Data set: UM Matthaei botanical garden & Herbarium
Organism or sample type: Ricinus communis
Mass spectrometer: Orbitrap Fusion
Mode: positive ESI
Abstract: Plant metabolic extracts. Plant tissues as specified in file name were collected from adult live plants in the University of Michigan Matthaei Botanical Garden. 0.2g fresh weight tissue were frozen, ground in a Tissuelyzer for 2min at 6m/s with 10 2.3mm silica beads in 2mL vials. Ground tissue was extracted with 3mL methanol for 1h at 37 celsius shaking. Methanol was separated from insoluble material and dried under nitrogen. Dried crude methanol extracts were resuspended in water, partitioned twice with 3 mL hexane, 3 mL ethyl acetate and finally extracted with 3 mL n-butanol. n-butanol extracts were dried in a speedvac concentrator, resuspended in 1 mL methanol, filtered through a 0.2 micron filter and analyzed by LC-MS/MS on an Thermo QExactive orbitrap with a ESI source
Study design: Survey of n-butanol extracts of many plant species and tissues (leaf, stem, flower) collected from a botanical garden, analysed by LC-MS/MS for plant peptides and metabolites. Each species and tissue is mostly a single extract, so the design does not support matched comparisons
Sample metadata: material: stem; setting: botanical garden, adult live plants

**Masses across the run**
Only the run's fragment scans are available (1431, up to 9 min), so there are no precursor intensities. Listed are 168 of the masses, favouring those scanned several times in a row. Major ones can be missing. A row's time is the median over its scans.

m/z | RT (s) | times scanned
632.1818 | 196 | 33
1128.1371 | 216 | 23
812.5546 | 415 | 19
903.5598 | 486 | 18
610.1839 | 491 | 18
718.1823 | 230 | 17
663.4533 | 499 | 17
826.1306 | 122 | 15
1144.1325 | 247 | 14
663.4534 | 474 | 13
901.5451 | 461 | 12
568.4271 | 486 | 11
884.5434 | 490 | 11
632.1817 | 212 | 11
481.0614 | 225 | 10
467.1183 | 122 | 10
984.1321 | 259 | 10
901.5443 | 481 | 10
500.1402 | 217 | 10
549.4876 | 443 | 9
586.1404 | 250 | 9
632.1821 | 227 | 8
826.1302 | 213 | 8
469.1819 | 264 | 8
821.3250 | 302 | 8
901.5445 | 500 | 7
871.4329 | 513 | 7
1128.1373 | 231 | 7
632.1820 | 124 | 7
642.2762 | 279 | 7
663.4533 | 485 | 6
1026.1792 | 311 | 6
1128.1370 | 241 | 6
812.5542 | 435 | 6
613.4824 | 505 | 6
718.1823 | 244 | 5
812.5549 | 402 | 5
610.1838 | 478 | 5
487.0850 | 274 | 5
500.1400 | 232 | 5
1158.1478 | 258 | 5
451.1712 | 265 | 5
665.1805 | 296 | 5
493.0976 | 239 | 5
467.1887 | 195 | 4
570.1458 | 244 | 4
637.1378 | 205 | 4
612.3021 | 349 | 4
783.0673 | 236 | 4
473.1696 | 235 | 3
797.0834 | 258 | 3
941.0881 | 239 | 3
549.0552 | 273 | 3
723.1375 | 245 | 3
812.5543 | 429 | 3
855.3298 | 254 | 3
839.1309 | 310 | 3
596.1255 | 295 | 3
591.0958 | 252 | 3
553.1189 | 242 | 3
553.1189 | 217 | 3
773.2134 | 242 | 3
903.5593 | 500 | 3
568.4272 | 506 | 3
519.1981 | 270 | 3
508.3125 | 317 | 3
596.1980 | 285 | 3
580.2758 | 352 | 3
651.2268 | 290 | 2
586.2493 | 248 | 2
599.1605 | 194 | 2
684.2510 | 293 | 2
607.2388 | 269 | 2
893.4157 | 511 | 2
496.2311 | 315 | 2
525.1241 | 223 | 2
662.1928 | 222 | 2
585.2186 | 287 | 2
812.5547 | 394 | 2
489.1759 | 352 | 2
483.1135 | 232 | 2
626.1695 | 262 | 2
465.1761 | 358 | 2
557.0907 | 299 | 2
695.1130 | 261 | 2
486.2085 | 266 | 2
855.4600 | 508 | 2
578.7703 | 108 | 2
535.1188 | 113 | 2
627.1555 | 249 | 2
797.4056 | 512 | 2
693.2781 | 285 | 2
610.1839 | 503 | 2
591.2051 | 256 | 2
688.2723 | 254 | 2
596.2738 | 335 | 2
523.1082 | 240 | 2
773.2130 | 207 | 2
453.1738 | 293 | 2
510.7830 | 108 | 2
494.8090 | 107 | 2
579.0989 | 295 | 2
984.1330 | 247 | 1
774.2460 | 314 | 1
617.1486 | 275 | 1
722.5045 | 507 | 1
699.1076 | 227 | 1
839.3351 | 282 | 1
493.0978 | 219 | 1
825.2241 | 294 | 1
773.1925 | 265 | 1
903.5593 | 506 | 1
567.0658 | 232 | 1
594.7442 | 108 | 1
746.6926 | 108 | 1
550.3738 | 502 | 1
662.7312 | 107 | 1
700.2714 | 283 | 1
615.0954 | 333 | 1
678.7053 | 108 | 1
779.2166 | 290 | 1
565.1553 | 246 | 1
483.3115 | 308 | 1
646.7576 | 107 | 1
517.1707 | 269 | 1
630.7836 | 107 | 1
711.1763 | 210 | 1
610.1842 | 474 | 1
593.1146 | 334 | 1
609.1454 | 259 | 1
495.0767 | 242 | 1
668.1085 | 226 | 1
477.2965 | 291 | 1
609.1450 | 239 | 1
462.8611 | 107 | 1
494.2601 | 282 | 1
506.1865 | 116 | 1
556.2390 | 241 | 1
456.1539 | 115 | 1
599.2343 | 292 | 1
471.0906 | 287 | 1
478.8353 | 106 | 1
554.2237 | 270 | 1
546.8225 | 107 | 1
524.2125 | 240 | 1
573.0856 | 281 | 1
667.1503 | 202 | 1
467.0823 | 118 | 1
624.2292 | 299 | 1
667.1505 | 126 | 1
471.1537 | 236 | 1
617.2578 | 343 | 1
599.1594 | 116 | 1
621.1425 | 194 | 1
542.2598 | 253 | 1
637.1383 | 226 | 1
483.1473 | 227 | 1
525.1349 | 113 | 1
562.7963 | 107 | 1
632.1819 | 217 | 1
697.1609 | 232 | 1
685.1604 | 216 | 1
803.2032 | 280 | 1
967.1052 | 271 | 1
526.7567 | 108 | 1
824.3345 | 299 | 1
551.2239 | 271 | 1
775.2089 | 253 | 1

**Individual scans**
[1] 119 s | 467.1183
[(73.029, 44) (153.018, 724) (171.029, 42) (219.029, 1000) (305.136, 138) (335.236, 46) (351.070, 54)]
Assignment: Likely formula C21H22O12 ([M+H]+, ion C21H23O12+). (p = 0.76).
Fragment ions: m/z 73.029 C3H5O2+; m/z 153.018 C7H5O4+; m/z 171.029 C7H7O5+; m/z 219.029 C11H7O5+; m/z 351.070 C16H15O9+

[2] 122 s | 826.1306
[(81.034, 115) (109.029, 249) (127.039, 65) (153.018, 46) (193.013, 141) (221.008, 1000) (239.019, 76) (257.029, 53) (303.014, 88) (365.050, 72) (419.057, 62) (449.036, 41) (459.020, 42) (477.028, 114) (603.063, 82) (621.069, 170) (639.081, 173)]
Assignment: Likely formula C33H28O24 ([M+NH4]+, ion C33H32NO24+). (p = 0.97). Likely class: Tannins.
Fragment ions: m/z 81.034 C5H5O+; m/z 109.029 C6H5O2+; m/z 127.039 C6H7O3+; m/z 153.018 C7H5O4+; m/z 193.013 C9H5O5+; m/z 239.019 C10H7O7+; m/z 257.029 C10H9O8+; m/z 365.050 C16H13O10+; m/z 449.036 C19H13O13+; m/z 459.020 C20H11O13+; m/z 477.028 C20H13O14+; m/z 603.063 C26H19O17+; m/z 621.069 C18H23NO23+•; m/z 639.081 C26H23O19+

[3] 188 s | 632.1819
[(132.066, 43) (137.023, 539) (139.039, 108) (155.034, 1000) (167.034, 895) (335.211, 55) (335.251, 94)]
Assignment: Likely formula C26H30O17 ([M+NH4]+, ion C26H34NO17+). (p = 0.96).
Fragment ions: m/z 137.023 C7H5O3+; m/z 139.039 C7H7O3+; m/z 155.034 C7H7O4+; m/z 167.034 C8H7O4+

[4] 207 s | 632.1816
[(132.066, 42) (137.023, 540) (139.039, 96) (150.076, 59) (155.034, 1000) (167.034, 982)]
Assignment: Likely formula C26H30O17 ([M+NH4]+, ion C26H34NO17+). (p = 0.96).
Fragment ions: m/z 137.023 C7H5O3+; m/z 139.039 C7H7O3+; m/z 150.076 C5H12NO4+; m/z 155.034 C7H7O4+; m/z 167.034 C8H7O4+

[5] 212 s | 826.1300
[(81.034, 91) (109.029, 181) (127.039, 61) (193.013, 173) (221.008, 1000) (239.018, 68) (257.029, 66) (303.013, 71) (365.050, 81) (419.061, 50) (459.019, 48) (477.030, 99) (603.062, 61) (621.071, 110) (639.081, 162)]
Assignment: Likely formula C33H28O24 ([M+NH4]+, ion C33H32NO24+). (p = 0.97). Likely class: Tannins.
Fragment ions: m/z 81.034 C5H5O+; m/z 109.029 C6H5O2+; m/z 127.039 C6H7O3+; m/z 193.013 C9H5O5+; m/z 239.018 C10H7O7+; m/z 257.029 C10H9O8+; m/z 365.050 C16H13O10+; m/z 419.061 C19H15O11+; m/z 459.019 C20H11O13+; m/z 477.030 C20H13O14+; m/z 603.062 C26H19O17+; m/z 621.071 C26H21O18+; m/z 639.081 C26H23O19+

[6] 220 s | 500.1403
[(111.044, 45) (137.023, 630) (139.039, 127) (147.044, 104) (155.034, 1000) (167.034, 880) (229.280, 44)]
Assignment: Likely formula C21H22O13 ([M+NH4]+, ion C21H26NO13+). (p = 0.99).
Structure candidates for C21H22O13 [M+NH4]+, most likely first: O=C(O)Cc1c(O)cc(OC2OC(CO)C(O)C(O)C2O)cc1OC(=O)c1ccc(O)c(O)c1 0.15; O=C(O)Cc1c(O)cc(O)cc1OC1OC(COC(=O)c2ccc(O)c(O)c2)C(O)C(O)C1O (in silico) 0.04; not listed 0.81
Fragment ions: m/z 111.044 C6H7O2+; m/z 137.023 C7H5O3+; m/z 139.039 C7H7O3+; m/z 147.044 C9H7O2+; m/z 155.034 C7H7O4+; m/z 167.034 C8H7O4+

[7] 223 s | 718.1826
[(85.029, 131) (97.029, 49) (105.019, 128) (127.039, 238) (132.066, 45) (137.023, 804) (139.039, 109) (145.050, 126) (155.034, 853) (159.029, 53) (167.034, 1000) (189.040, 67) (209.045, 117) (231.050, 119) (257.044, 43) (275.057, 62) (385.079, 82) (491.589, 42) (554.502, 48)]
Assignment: Likely formula C29H32O20 ([M+NH4]+, ion C29H36NO20+). (p = 0.86).
Fragment ions: m/z 85.029 C4H5O2+; m/z 97.029 C5H5O2+; m/z 105.019 C3H5O4+; m/z 127.039 C6H7O3+; m/z 137.023 C7H5O3+; m/z 139.039 C7H7O3+; m/z 145.050 C6H9O4+; m/z 155.034 C7H7O4+; m/z 159.029 C6H7O5+; m/z 167.034 C8H7O4+; m/z 189.040 C7H9O6+; m/z 209.045 C10H9O5+; m/z 231.050 C9H11O7+; m/z 257.044 C14H9O5+; m/z 275.057 C14H11O6+

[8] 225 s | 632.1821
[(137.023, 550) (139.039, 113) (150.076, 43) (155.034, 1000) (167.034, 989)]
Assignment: Likely formula C26H30O17 ([M+NH4]+, ion C26H34NO17+). (p = 0.96).
Fragment ions: m/z 137.023 C7H5O3+; m/z 139.039 C7H7O3+; m/z 150.076 C5H12NO4+; m/z 155.034 C7H7O4+; m/z 167.034 C8H7O4+

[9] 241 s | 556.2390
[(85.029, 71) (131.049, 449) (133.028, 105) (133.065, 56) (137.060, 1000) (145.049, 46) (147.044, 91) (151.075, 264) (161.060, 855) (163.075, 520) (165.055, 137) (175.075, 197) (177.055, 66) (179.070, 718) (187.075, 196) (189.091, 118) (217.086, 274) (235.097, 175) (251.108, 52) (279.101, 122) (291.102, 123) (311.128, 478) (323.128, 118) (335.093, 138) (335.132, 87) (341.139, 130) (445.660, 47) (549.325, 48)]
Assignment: Tentatively COc1cc(C(OC2OC(CO)C(O)C(O)C2O)C(CO)Oc2ccc(C=CCO)cc2OC)ccc1O or a related isomer (C26H34O12, [M+NH4]+). (p = 0.53).
Fragment ions: m/z 85.029 C4H5O2+; m/z 131.049 C9H7O+; m/z 133.028 C8H5O2+; m/z 133.065 C9H9O+; m/z 137.060 C8H9O2+; m/z 145.049 C6H9O4+; m/z 147.044 C9H7O2+; m/z 151.075 C9H11O2+; m/z 161.060 C10H9O2+; m/z 163.075 C10H11O2+; m/z 165.055 C9H9O3+; m/z 175.075 C11H11O2+; m/z 177.055 C10H9O3+; m/z 179.070 C10H11O3+; m/z 187.075 C12H11O2+; m/z 189.091 C12H13O2+; m/z 217.086 C13H13O3+; m/z 235.097 C13H15O4+; m/z 251.108 C17H15O2+; m/z 279.101 C18H15O3+; m/z 291.102 C19H15O3+

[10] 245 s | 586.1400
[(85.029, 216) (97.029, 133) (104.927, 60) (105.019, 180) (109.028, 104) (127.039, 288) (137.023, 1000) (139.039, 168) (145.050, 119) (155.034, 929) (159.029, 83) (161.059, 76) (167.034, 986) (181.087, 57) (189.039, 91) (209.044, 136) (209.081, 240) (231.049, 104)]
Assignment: Likely formula C24H24O16 ([M+NH4]+, ion C24H28NO16+). (p = 0.99).
Fragment ions: m/z 85.029 C4H5O2+; m/z 97.029 C5H5O2+; m/z 105.019 C3H5O4+; m/z 109.028 C6H5O2+; m/z 127.039 C6H7O3+; m/z 137.023 C7H5O3+; m/z 139.039 C7H7O3+; m/z 145.050 C6H9O4+; m/z 155.034 C7H7O4+; m/z 159.029 C6H7O5+; m/z 161.059 C10H9O2+; m/z 167.034 C8H7O4+; m/z 181.087 C10H13O3+; m/z 189.039 C7H9O6+; m/z 209.044 C10H9O5+; m/z 209.081 C11H13O4+; m/z 231.049 C9H11O7+

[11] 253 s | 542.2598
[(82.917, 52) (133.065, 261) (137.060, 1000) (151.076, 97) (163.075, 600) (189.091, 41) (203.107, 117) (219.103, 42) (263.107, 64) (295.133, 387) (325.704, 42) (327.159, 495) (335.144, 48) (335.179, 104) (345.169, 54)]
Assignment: Tentatively Secoisolariciresinol monoglucoside, COc1cc(CC(CO)C(COC2OC(CO)C(O)C(O)C2O)Cc2ccc(O)c(OC)c2)ccc1O or a related isomer (C26H36O11, [M+NH4]+). (p = 0.52). Likely class: Lignan glycosides.
Fragment ions: m/z 133.065 C9H9O+; m/z 137.060 C8H9O2+; m/z 151.076 C9H11O2+; m/z 163.075 C10H11O2+; m/z 189.091 C12H13O2+; m/z 203.107 C13H15O2+; m/z 219.103 C13H15O3+; m/z 263.107 C18H15O2+; m/z 295.133 C19H19O3+; m/z 345.169 C20H25O5+

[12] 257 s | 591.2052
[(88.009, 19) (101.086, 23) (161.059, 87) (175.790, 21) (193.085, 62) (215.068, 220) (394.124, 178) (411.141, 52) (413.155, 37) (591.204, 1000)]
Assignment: Tentatively COc1cc(C(O)C(CO)Oc2c(OC)cc(C=CCOC3OC(CO)C(O)C(O)C3O)cc2OC)ccc1O or a related isomer (C27H36O13, [M+Na]+). (p = 0.52).
Structure candidates for C27H36O13 [M+Na]+, most likely first: COc1cc(C(O)C(CO)Oc2c(OC)cc(C=CCOC3OC(CO)C(O)C(O)C3O)cc2OC)ccc1O 0.32; not listed 0.68
Fragment ions: m/z 161.059 C10H9O2+; m/z 193.085 C11H13O3+; m/z 215.068 C11H12NaO3+; m/z 394.124 C17H23NaO9+•; m/z 411.141 C21H24NaO7+; m/z 413.155 C21H26NaO7+; m/z 591.204 precursor

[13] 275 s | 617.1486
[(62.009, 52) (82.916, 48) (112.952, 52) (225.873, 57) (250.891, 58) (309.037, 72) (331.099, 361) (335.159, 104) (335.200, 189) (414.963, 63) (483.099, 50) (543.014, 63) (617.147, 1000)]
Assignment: Tentatively kaempferol-3-O-rutinoside, CC1OC(OCC2OC(Oc3c(-c4ccc(O)cc4)oc4cc(O)cc(O)c4c3=O)C(O)C(O)C2O)C(O)C(O)C1O or a related isomer (C27H30O15, [M+Na]+). (p = 0.60). Likely class: Flavonoids.
Structure candidates for C27H30O15 [M+Na]+, most likely first: kaempferol-3-O-rutinoside, CC1OC(OCC2OC(Oc3c(-c4ccc(O)cc4)oc4cc(O)cc(O)c4c3=O)C(O)C(O)C2O)C(O)C(O)C1O 0.39; Kaempferol-7-O-neohesperidoside, CC1OC(OC2C(Oc3cc(O)c4c(=O)c(O)c(-c5ccc(O)cc5)oc4c3)OC(CO)C(O)C2O)C(O)C(O)C1O 0.12; CC1OC(OCC2OC(Oc3cc(O)cc4oc(-c5ccc(O)cc5)c(O)c(=O)c34)C(O)C(O)C2O)C(O)C(O)C1O 0.05; Multiflorin B, CC1OC(Oc2c(-c3ccc(O)cc3)oc3cc(O)cc(O)c3c2=O)C(O)C(O)C1OC1OC(CO)C(O)C(O)C1O 0.04; CC1OC(OC2C(Oc3c(-c4ccc(O)c(O)c4)oc4cccc(O)c4c3=O)OC(CO)C(O)C2O)C(O)C(O)C1O 0.04; not listed 0.36
Fragment ions: m/z 309.037 C15H10NaO6+; m/z 331.099 C12H20NaO9+; m/z 617.147 precursor

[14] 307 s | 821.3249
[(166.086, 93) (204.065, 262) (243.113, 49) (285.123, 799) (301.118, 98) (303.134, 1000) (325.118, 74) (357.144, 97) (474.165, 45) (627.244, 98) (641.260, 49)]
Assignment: Likely formula C41H48N4O14 ([M+H]+, ion C41H49N4O14+). (p = 0.98). Likely class: Tetrapyrroles and derivatives.
Structure candidates, most likely first: COC(=O)C1C(=O)c2c([nH]c(Cc3[nH]c(C=O)c(C)c3CCOC3OC(CO)C(O)C(O)C3O)c2C)C1c1[nH]c(C=C2NC(=O)C(C3CO3)=C2C)c(C)c1CCC(=O)O as [M+H]+ (in silico) 0.10; Ep-PxB-2, COC(=O)C1C(=O)c2c([nH]c(Cc3[nH]c(C=O)c(C)c3CCOC3OC(CO)C(O)C(O)C3O)c2C)C1c1[nH]c(C=C2NC(=O)C(C(O)CO)=C2C)c(C)c1CCC(=O)O as [M+H-H2O]+ 0.04; COC(=O)C1C(=O)c2c([nH]c(Cc3[nH]c(C=O)c(C)c3CCOC3OC(CO)C=C(O)C3O)c2C)C1c1[nH]c(C=C2NC(=O)C(C(O)CO)=C2C)c(C)c1CCC(=O)O as [M+H]+ (in silico) 0.03; not listed 0.83
Fragment ions: m/z 166.086 C9H12NO2+; m/z 204.065 C11H10NO3+; m/z 243.113 C14H15N2O2+; m/z 285.123 C16H17N2O3+; m/z 301.118 C16H17N2O4+; m/z 303.134 C16H19N2O4+; m/z 325.118 C18H17N2O4+; m/z 357.144 C19H21N2O5+; m/z 474.165 C26H24N3O6+

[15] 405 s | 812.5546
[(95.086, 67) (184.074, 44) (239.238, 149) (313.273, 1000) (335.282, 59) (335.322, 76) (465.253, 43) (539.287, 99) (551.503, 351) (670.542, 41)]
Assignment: SQDG 16:0_16:0, C41H78O12S, [M+NH4]+; sulfoquinovosyldiacylglycerol by its class-specific fragments.
Fragment ions: m/z 95.086 C7H11+; m/z 239.238 C16H31O+; m/z 313.273 C19H37O3+; m/z 465.253 C22H41O8S+; m/z 539.287 C25H47O10S+; m/z 551.503 C35H67O4+; m/z 670.542 C39H76NO5S+

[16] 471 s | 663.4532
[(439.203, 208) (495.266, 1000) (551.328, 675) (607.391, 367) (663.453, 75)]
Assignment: Putatively Tris(2,4-di-tert-butylphenyl)phosphate (C42H63O4P, [M+H]+): CC(C)(C)c1ccc(OP(=O)(Oc2ccc(C(C)(C)C)cc2C(C)(C)C)Oc2ccc(C(C)(C)C)cc2C(C)(C)C)c(C(C)(C)C)c1. Compound class: Organic acids and derivatives / Organic phosphoric acids and derivatives.
Fragment ions: m/z 439.203 C26H32O4P+; m/z 495.266 C30H40O4P+; m/z 551.328 C34H48O4P+; m/z 607.391 C38H56O4P+; m/z 663.453 precursor

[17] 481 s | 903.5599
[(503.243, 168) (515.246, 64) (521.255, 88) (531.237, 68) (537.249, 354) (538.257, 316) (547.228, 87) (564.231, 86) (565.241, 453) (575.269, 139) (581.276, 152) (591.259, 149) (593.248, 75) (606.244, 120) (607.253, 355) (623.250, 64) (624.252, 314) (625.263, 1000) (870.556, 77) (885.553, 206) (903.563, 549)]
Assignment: Tentatively C=Cc1c(C)c2cc3nc(c4c5nc(cc6[nH]c(cc1[nH]2)c(C)c6CC)C(C)=C5C(=O)OC4(O)C(=O)OC)C(CCC(=O)OCC=C(C)CCCC(C)CCCC(C)CCCC(C)C)C3C or a related isomer (C55H74N4O7, [M+H]+). (p = 0.61). Likely class: Tetrapyrroles and derivatives.
Fragment ions: m/z 531.237 C32H35O7+; m/z 537.249 C32H33N4O4+; m/z 575.269 C37H37NO5+•; m/z 581.276 C34H37N4O5+; m/z 591.259 C35H35N4O5+; m/z 607.253 C35H35N4O6+; m/z 623.250 C35H35N4O7+; m/z 625.263 C35H37N4O7+; m/z 885.553 C55H73N4O6+; m/z 903.563 precursor

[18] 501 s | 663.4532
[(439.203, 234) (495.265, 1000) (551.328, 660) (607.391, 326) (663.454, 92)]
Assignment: Level 2: Tris(2,4-di-tert-butylphenyl)phosphate | C42H63O4P | [M+H]+ | CC(C)(C)c1ccc(OP(=O)(Oc2ccc(C(C)(C)C)cc2C(C)(C)C)Oc2ccc(C(C)(C)C)cc2C(C)(C)C)c(C(C)(C)C)c1. Compound class: Organic acids and derivatives / Organic phosphoric acids and derivatives.
Fragment ions: m/z 439.203 C26H32O4P+; m/z 495.265 C30H40O4P+; m/z 551.328 C34H48O4P+; m/z 607.391 C38H56O4P+; m/z 663.454 precursor

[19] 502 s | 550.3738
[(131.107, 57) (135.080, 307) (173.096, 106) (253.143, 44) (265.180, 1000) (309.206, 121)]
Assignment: Tentatively CCCCOCCOCC(O)COc1ccc(C(C)(C)c2ccc(OCC(O)COCCCC)cc2)cc1 (C31H48O7, [M+NH4]+). (p = 0.65). Likely class: Benzene and substituted derivatives.
Structure candidates for C31H48O7 [M+NH4]+, most likely first: CCCCOCCOCC(O)COc1ccc(C(C)(C)c2ccc(OCC(O)COCCCC)cc2)cc1 0.65; CC(C)COCCOCC(O)COc1ccc(C(C)(C)c2ccc(OCC(O)COCC(C)C)cc2)cc1 (in silico) 0.03; not listed 0.32
Fragment ions: m/z 131.107 C7H15O2+; m/z 135.080 C9H11O+; m/z 173.096 C12H13O+; m/z 253.143 C14H21O4+; m/z 265.180 C16H25O3+; m/z 309.206 C18H29O4+

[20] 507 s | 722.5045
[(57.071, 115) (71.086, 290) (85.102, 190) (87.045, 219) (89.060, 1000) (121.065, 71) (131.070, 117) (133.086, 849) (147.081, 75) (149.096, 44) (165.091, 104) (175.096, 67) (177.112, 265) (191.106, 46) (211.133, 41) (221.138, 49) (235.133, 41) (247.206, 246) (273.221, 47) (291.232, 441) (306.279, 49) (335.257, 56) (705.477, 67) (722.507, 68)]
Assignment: Tentatively CCCCCCCCCc1ccc(OCCOCCOCCOCCOCCOCCOCCOCCOCCOCCOCCO)cc1 or a related isomer (C37H68O12, [M+NH4]+). (p = 0.52). Likely class: Phenol ethers.
Structure candidates for C37H68O12 [M+NH4]+, most likely first: CCCCCCCCCc1ccc(OCCOCCOCCOCCOCCOCCOCCOCCOCCOCCOCCO)cc1 0.37; CCCCCCC(C)(C)c1ccc(OCCOCCOCCOCCOCCOCCOCCOCCOCCOCCOCCO)cc1 0.11; CCC(C)CCC(CC)c1ccc(OCCOCCOCCOCCOCCOCCOCCOCCOCCOCCOCCO)cc1 0.06; not listed 0.46
Fragment ions: m/z 57.071 C4H9+; m/z 71.086 C5H11+; m/z 85.102 C6H13+; m/z 87.045 C4H7O2+; m/z 89.060 C4H9O2+; m/z 121.065 C8H9O+; m/z 131.070 C6H11O3+; m/z 133.086 C6H13O3+; m/z 147.081 C10H11O+; m/z 149.096 C10H13O+; m/z 165.091 C10H13O2+; m/z 175.096 C8H15O4+; m/z 177.112 C8H17O4+; m/z 191.106 C12H15O2+; m/z 211.133 C12H19O3+; m/z 221.138 C10H21O5+; m/z 235.133 C14H19O3+; m/z 247.206 C17H27O+; m/z 273.221 C19H29O+; m/z 291.232 C19H31O2+; m/z 306.279 C20H36NO+; m/z 335.257 C21H35O3+; m/z 705.477 C37H69O12+; m/z 722.507 precursor

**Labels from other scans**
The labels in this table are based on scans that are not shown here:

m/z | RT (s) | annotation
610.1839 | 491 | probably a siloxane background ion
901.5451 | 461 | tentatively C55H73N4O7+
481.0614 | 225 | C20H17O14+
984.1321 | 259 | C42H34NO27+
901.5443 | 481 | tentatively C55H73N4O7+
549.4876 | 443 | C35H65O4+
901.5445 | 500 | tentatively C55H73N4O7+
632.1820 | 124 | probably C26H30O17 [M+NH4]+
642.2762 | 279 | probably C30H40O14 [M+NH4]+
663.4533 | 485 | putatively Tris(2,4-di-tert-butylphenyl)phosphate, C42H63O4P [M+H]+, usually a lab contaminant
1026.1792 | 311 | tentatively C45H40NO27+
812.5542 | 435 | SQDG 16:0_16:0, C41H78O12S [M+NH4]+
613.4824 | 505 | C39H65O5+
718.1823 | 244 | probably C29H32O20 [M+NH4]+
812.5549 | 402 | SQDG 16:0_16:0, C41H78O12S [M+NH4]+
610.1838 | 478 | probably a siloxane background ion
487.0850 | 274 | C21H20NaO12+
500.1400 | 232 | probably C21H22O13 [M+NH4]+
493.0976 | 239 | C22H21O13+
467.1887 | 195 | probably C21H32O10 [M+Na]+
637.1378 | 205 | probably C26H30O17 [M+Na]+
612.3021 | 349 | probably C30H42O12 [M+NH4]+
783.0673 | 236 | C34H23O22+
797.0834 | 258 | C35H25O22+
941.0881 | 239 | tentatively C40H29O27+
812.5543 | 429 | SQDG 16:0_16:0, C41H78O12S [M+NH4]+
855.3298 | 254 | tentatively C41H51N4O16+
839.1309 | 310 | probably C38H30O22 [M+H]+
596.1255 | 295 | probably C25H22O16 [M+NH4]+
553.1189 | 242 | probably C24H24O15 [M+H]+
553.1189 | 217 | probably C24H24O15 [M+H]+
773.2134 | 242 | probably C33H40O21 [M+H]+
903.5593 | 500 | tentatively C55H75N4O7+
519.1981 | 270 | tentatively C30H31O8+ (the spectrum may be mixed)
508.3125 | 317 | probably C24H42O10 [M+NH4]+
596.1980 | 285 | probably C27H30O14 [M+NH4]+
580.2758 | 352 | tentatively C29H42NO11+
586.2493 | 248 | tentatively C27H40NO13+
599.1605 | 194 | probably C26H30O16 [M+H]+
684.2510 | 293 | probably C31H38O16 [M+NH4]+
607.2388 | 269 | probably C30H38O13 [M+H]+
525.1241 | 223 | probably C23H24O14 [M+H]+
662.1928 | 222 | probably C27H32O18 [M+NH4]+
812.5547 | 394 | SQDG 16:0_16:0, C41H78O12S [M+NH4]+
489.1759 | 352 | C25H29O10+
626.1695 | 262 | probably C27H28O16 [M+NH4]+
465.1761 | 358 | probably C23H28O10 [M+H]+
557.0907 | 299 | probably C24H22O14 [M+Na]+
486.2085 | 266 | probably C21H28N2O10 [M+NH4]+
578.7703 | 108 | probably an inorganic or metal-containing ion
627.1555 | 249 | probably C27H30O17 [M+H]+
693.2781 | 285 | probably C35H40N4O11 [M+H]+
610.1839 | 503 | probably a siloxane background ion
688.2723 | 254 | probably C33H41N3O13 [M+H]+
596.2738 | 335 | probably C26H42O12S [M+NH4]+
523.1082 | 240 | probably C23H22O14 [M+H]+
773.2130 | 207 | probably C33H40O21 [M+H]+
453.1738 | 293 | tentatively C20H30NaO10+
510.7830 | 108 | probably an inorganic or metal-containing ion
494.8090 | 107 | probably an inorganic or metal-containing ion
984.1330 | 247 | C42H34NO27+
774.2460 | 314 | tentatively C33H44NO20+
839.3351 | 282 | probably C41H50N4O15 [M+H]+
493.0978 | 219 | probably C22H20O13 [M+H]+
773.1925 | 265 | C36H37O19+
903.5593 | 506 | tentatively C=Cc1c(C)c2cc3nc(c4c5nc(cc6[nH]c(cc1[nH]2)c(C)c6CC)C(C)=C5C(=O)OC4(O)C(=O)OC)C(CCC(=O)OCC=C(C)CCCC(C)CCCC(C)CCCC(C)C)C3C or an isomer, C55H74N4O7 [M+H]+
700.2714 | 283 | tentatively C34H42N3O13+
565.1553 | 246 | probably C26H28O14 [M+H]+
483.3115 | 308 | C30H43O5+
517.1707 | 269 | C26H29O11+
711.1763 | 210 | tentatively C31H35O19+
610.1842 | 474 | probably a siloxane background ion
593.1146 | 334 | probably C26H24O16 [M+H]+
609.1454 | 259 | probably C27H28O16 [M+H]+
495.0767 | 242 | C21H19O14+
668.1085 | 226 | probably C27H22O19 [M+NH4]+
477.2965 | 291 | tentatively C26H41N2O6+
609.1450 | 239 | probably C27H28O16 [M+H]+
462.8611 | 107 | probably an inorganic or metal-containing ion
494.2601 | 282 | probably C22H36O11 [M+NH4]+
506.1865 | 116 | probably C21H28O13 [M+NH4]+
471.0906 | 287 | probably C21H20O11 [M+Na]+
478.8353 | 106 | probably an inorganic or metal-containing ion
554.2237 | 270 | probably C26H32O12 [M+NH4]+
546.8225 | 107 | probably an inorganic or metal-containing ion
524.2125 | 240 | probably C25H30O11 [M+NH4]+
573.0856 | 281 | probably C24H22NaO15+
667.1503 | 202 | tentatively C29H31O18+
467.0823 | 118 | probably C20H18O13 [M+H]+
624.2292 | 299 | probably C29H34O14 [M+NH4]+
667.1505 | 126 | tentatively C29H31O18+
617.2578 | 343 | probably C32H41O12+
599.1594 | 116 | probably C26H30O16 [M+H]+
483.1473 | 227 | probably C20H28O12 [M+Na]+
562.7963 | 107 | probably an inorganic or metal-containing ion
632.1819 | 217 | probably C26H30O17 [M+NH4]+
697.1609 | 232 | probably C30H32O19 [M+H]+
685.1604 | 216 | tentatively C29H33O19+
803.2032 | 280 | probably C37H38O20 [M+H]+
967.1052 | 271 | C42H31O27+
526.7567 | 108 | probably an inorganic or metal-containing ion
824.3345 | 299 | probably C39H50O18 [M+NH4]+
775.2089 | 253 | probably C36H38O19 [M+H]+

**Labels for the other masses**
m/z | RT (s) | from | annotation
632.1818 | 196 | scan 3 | probably C26H30O17 [M+NH4]+
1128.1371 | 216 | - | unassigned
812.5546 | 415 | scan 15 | SQDG 16:0_16:0, C41H78O12S [M+NH4]+
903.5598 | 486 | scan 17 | tentatively C=Cc1c(C)c2cc3nc(c4c5nc(cc6[nH]c(cc1[nH]2)c(C)c6CC)C(C)=C5C(=O)OC4(O)C(=O)OC)C(CCC(=O)OCC=C(C)CCCC(C)CCCC(C)CCCC(C)C)C3C or an isomer, C55H74N4O7 [M+H]+
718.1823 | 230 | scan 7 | probably C29H32O20 [M+NH4]+
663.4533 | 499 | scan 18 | putatively Tris(2,4-di-tert-butylphenyl)phosphate, C42H63O4P [M+H]+, usually a lab contaminant
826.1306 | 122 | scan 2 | probably C33H28O24 [M+NH4]+
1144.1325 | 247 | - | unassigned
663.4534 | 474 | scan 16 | putatively Tris(2,4-di-tert-butylphenyl)phosphate, C42H63O4P [M+H]+, usually a lab contaminant
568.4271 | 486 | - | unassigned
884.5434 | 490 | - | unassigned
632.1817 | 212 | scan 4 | probably C26H30O17 [M+NH4]+
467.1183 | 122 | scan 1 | probably C21H22O12 [M+H]+
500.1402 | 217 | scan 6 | probably C21H22O13 [M+NH4]+
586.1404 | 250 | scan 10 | probably C24H24O16 [M+NH4]+
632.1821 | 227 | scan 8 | probably C26H30O17 [M+NH4]+
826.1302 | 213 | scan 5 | probably C33H28O24 [M+NH4]+
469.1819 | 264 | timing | probably [M+H]+ of the molecule that gives 486.2085 (C21H28N2O10)
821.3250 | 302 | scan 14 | probably C41H48N4O14 [M+H]+
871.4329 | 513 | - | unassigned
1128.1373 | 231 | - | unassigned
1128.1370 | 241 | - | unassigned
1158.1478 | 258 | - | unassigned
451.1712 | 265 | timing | probably [M+H-H2O]+ of the molecule that gives 486.2085 (C21H28N2O10)
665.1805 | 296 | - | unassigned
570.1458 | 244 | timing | probably [M+NH4]+ of the molecule that gives 553.1189 (C24H24O15)
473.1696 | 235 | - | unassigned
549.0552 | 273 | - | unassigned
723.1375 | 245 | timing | probably [M+Na]+ of the molecule that gives 718.1823 (C29H32O20)
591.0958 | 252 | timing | probably [M+Na]+ of the molecule that gives 586.1404 (C24H24O16)
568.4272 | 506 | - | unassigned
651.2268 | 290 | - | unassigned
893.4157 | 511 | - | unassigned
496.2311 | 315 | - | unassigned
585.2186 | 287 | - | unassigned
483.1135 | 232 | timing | probably [M+H]+ of the molecule that gives 500.1400 (C21H22O13)
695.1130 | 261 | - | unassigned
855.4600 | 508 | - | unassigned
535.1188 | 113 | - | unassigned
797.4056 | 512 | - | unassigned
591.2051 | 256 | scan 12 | tentatively COc1cc(C(O)C(CO)Oc2c(OC)cc(C=CCOC3OC(CO)C(O)C(O)C3O)cc2OC)ccc1O or an isomer, C27H36O13 [M+Na]+
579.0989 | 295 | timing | probably [M+H]+ of the molecule that gives 596.1255 (C25H22O16)
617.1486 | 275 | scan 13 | tentatively kaempferol-3-O-rutinoside or an isomer, C27H30O15 [M+Na]+
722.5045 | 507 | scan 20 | tentatively CCCCCCCCCc1ccc(OCCOCCOCCOCCOCCOCCOCCOCCOCCOCCOCCO)cc1 or an isomer, C37H68O12 [M+NH4]+, usually a lab contaminant
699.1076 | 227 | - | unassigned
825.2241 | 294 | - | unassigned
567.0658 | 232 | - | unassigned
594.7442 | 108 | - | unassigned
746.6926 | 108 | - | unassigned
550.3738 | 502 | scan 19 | tentatively CCCCOCCOCC(O)COc1ccc(C(C)(C)c2ccc(OCC(O)COCCCC)cc2)cc1, C31H48O7 [M+NH4]+, usually a lab contaminant
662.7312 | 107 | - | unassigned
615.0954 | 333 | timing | probably [M+Na]+ of the molecule that gives 593.1146 (C26H24O16)
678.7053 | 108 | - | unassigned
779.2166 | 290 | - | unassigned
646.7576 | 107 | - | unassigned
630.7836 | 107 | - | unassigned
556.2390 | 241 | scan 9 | tentatively COc1cc(C(OC2OC(CO)C(O)C(O)C2O)C(CO)Oc2ccc(C=CCO)cc2OC)ccc1O or an isomer, C26H34O12 [M+NH4]+
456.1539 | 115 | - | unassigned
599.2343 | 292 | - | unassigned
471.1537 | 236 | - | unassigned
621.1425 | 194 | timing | probably [M+Na]+ of the molecule that gives 599.1605 (C26H30O16)
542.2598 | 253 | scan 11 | tentatively Secoisolariciresinol monoglucoside or an isomer, C26H36O11 [M+NH4]+
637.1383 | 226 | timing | probably [M+Na]+ of the molecule that gives 632.1821 (C26H30O17)
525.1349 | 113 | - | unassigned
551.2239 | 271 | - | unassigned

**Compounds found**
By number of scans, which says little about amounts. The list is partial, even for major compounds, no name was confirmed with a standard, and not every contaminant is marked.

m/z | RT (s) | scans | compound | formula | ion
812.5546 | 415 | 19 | SQDG 16:0_16:0 | C41H78O12S | [M+NH4]+
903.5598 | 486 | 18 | tentatively C=Cc1c(C)c2cc3nc(c4c5nc(cc6[nH]c(cc1[nH]2)c(C)c6CC)C(C)=C5C(=O)OC4(O)C(=O)OC)C(CCC(=O)OCC=C(C)CCCC(C)CCCC(C)CCCC(C)C)C3C or an isomer | C55H74N4O7 | [M+H]+
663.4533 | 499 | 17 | putatively Tris(2,4-di-tert-butylphenyl)phosphate, usually a lab contaminant | C42H63O4P | [M+H]+
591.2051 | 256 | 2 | tentatively COc1cc(C(O)C(CO)Oc2c(OC)cc(C=CCOC3OC(CO)C(O)C(O)C3O)cc2OC)ccc1O or an isomer | C27H36O13 | [M+Na]+
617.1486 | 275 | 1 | tentatively kaempferol-3-O-rutinoside or an isomer | C27H30O15 | [M+Na]+
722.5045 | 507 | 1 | tentatively CCCCCCCCCc1ccc(OCCOCCOCCOCCOCCOCCOCCOCCOCCOCCOCCO)cc1 or an isomer, usually a lab contaminant | C37H68O12 | [M+NH4]+
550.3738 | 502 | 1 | tentatively CCCCOCCOCC(O)COc1ccc(C(C)(C)c2ccc(OCC(O)COCCCC)cc2)cc1, usually a lab contaminant | C31H48O7 | [M+NH4]+
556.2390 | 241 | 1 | tentatively COc1cc(C(OC2OC(CO)C(O)C(O)C2O)C(CO)Oc2ccc(C=CCO)cc2OC)ccc1O or an isomer | C26H34O12 | [M+NH4]+
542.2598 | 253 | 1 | tentatively Secoisolariciresinol monoglucoside or an isomer | C26H36O11 | [M+NH4]+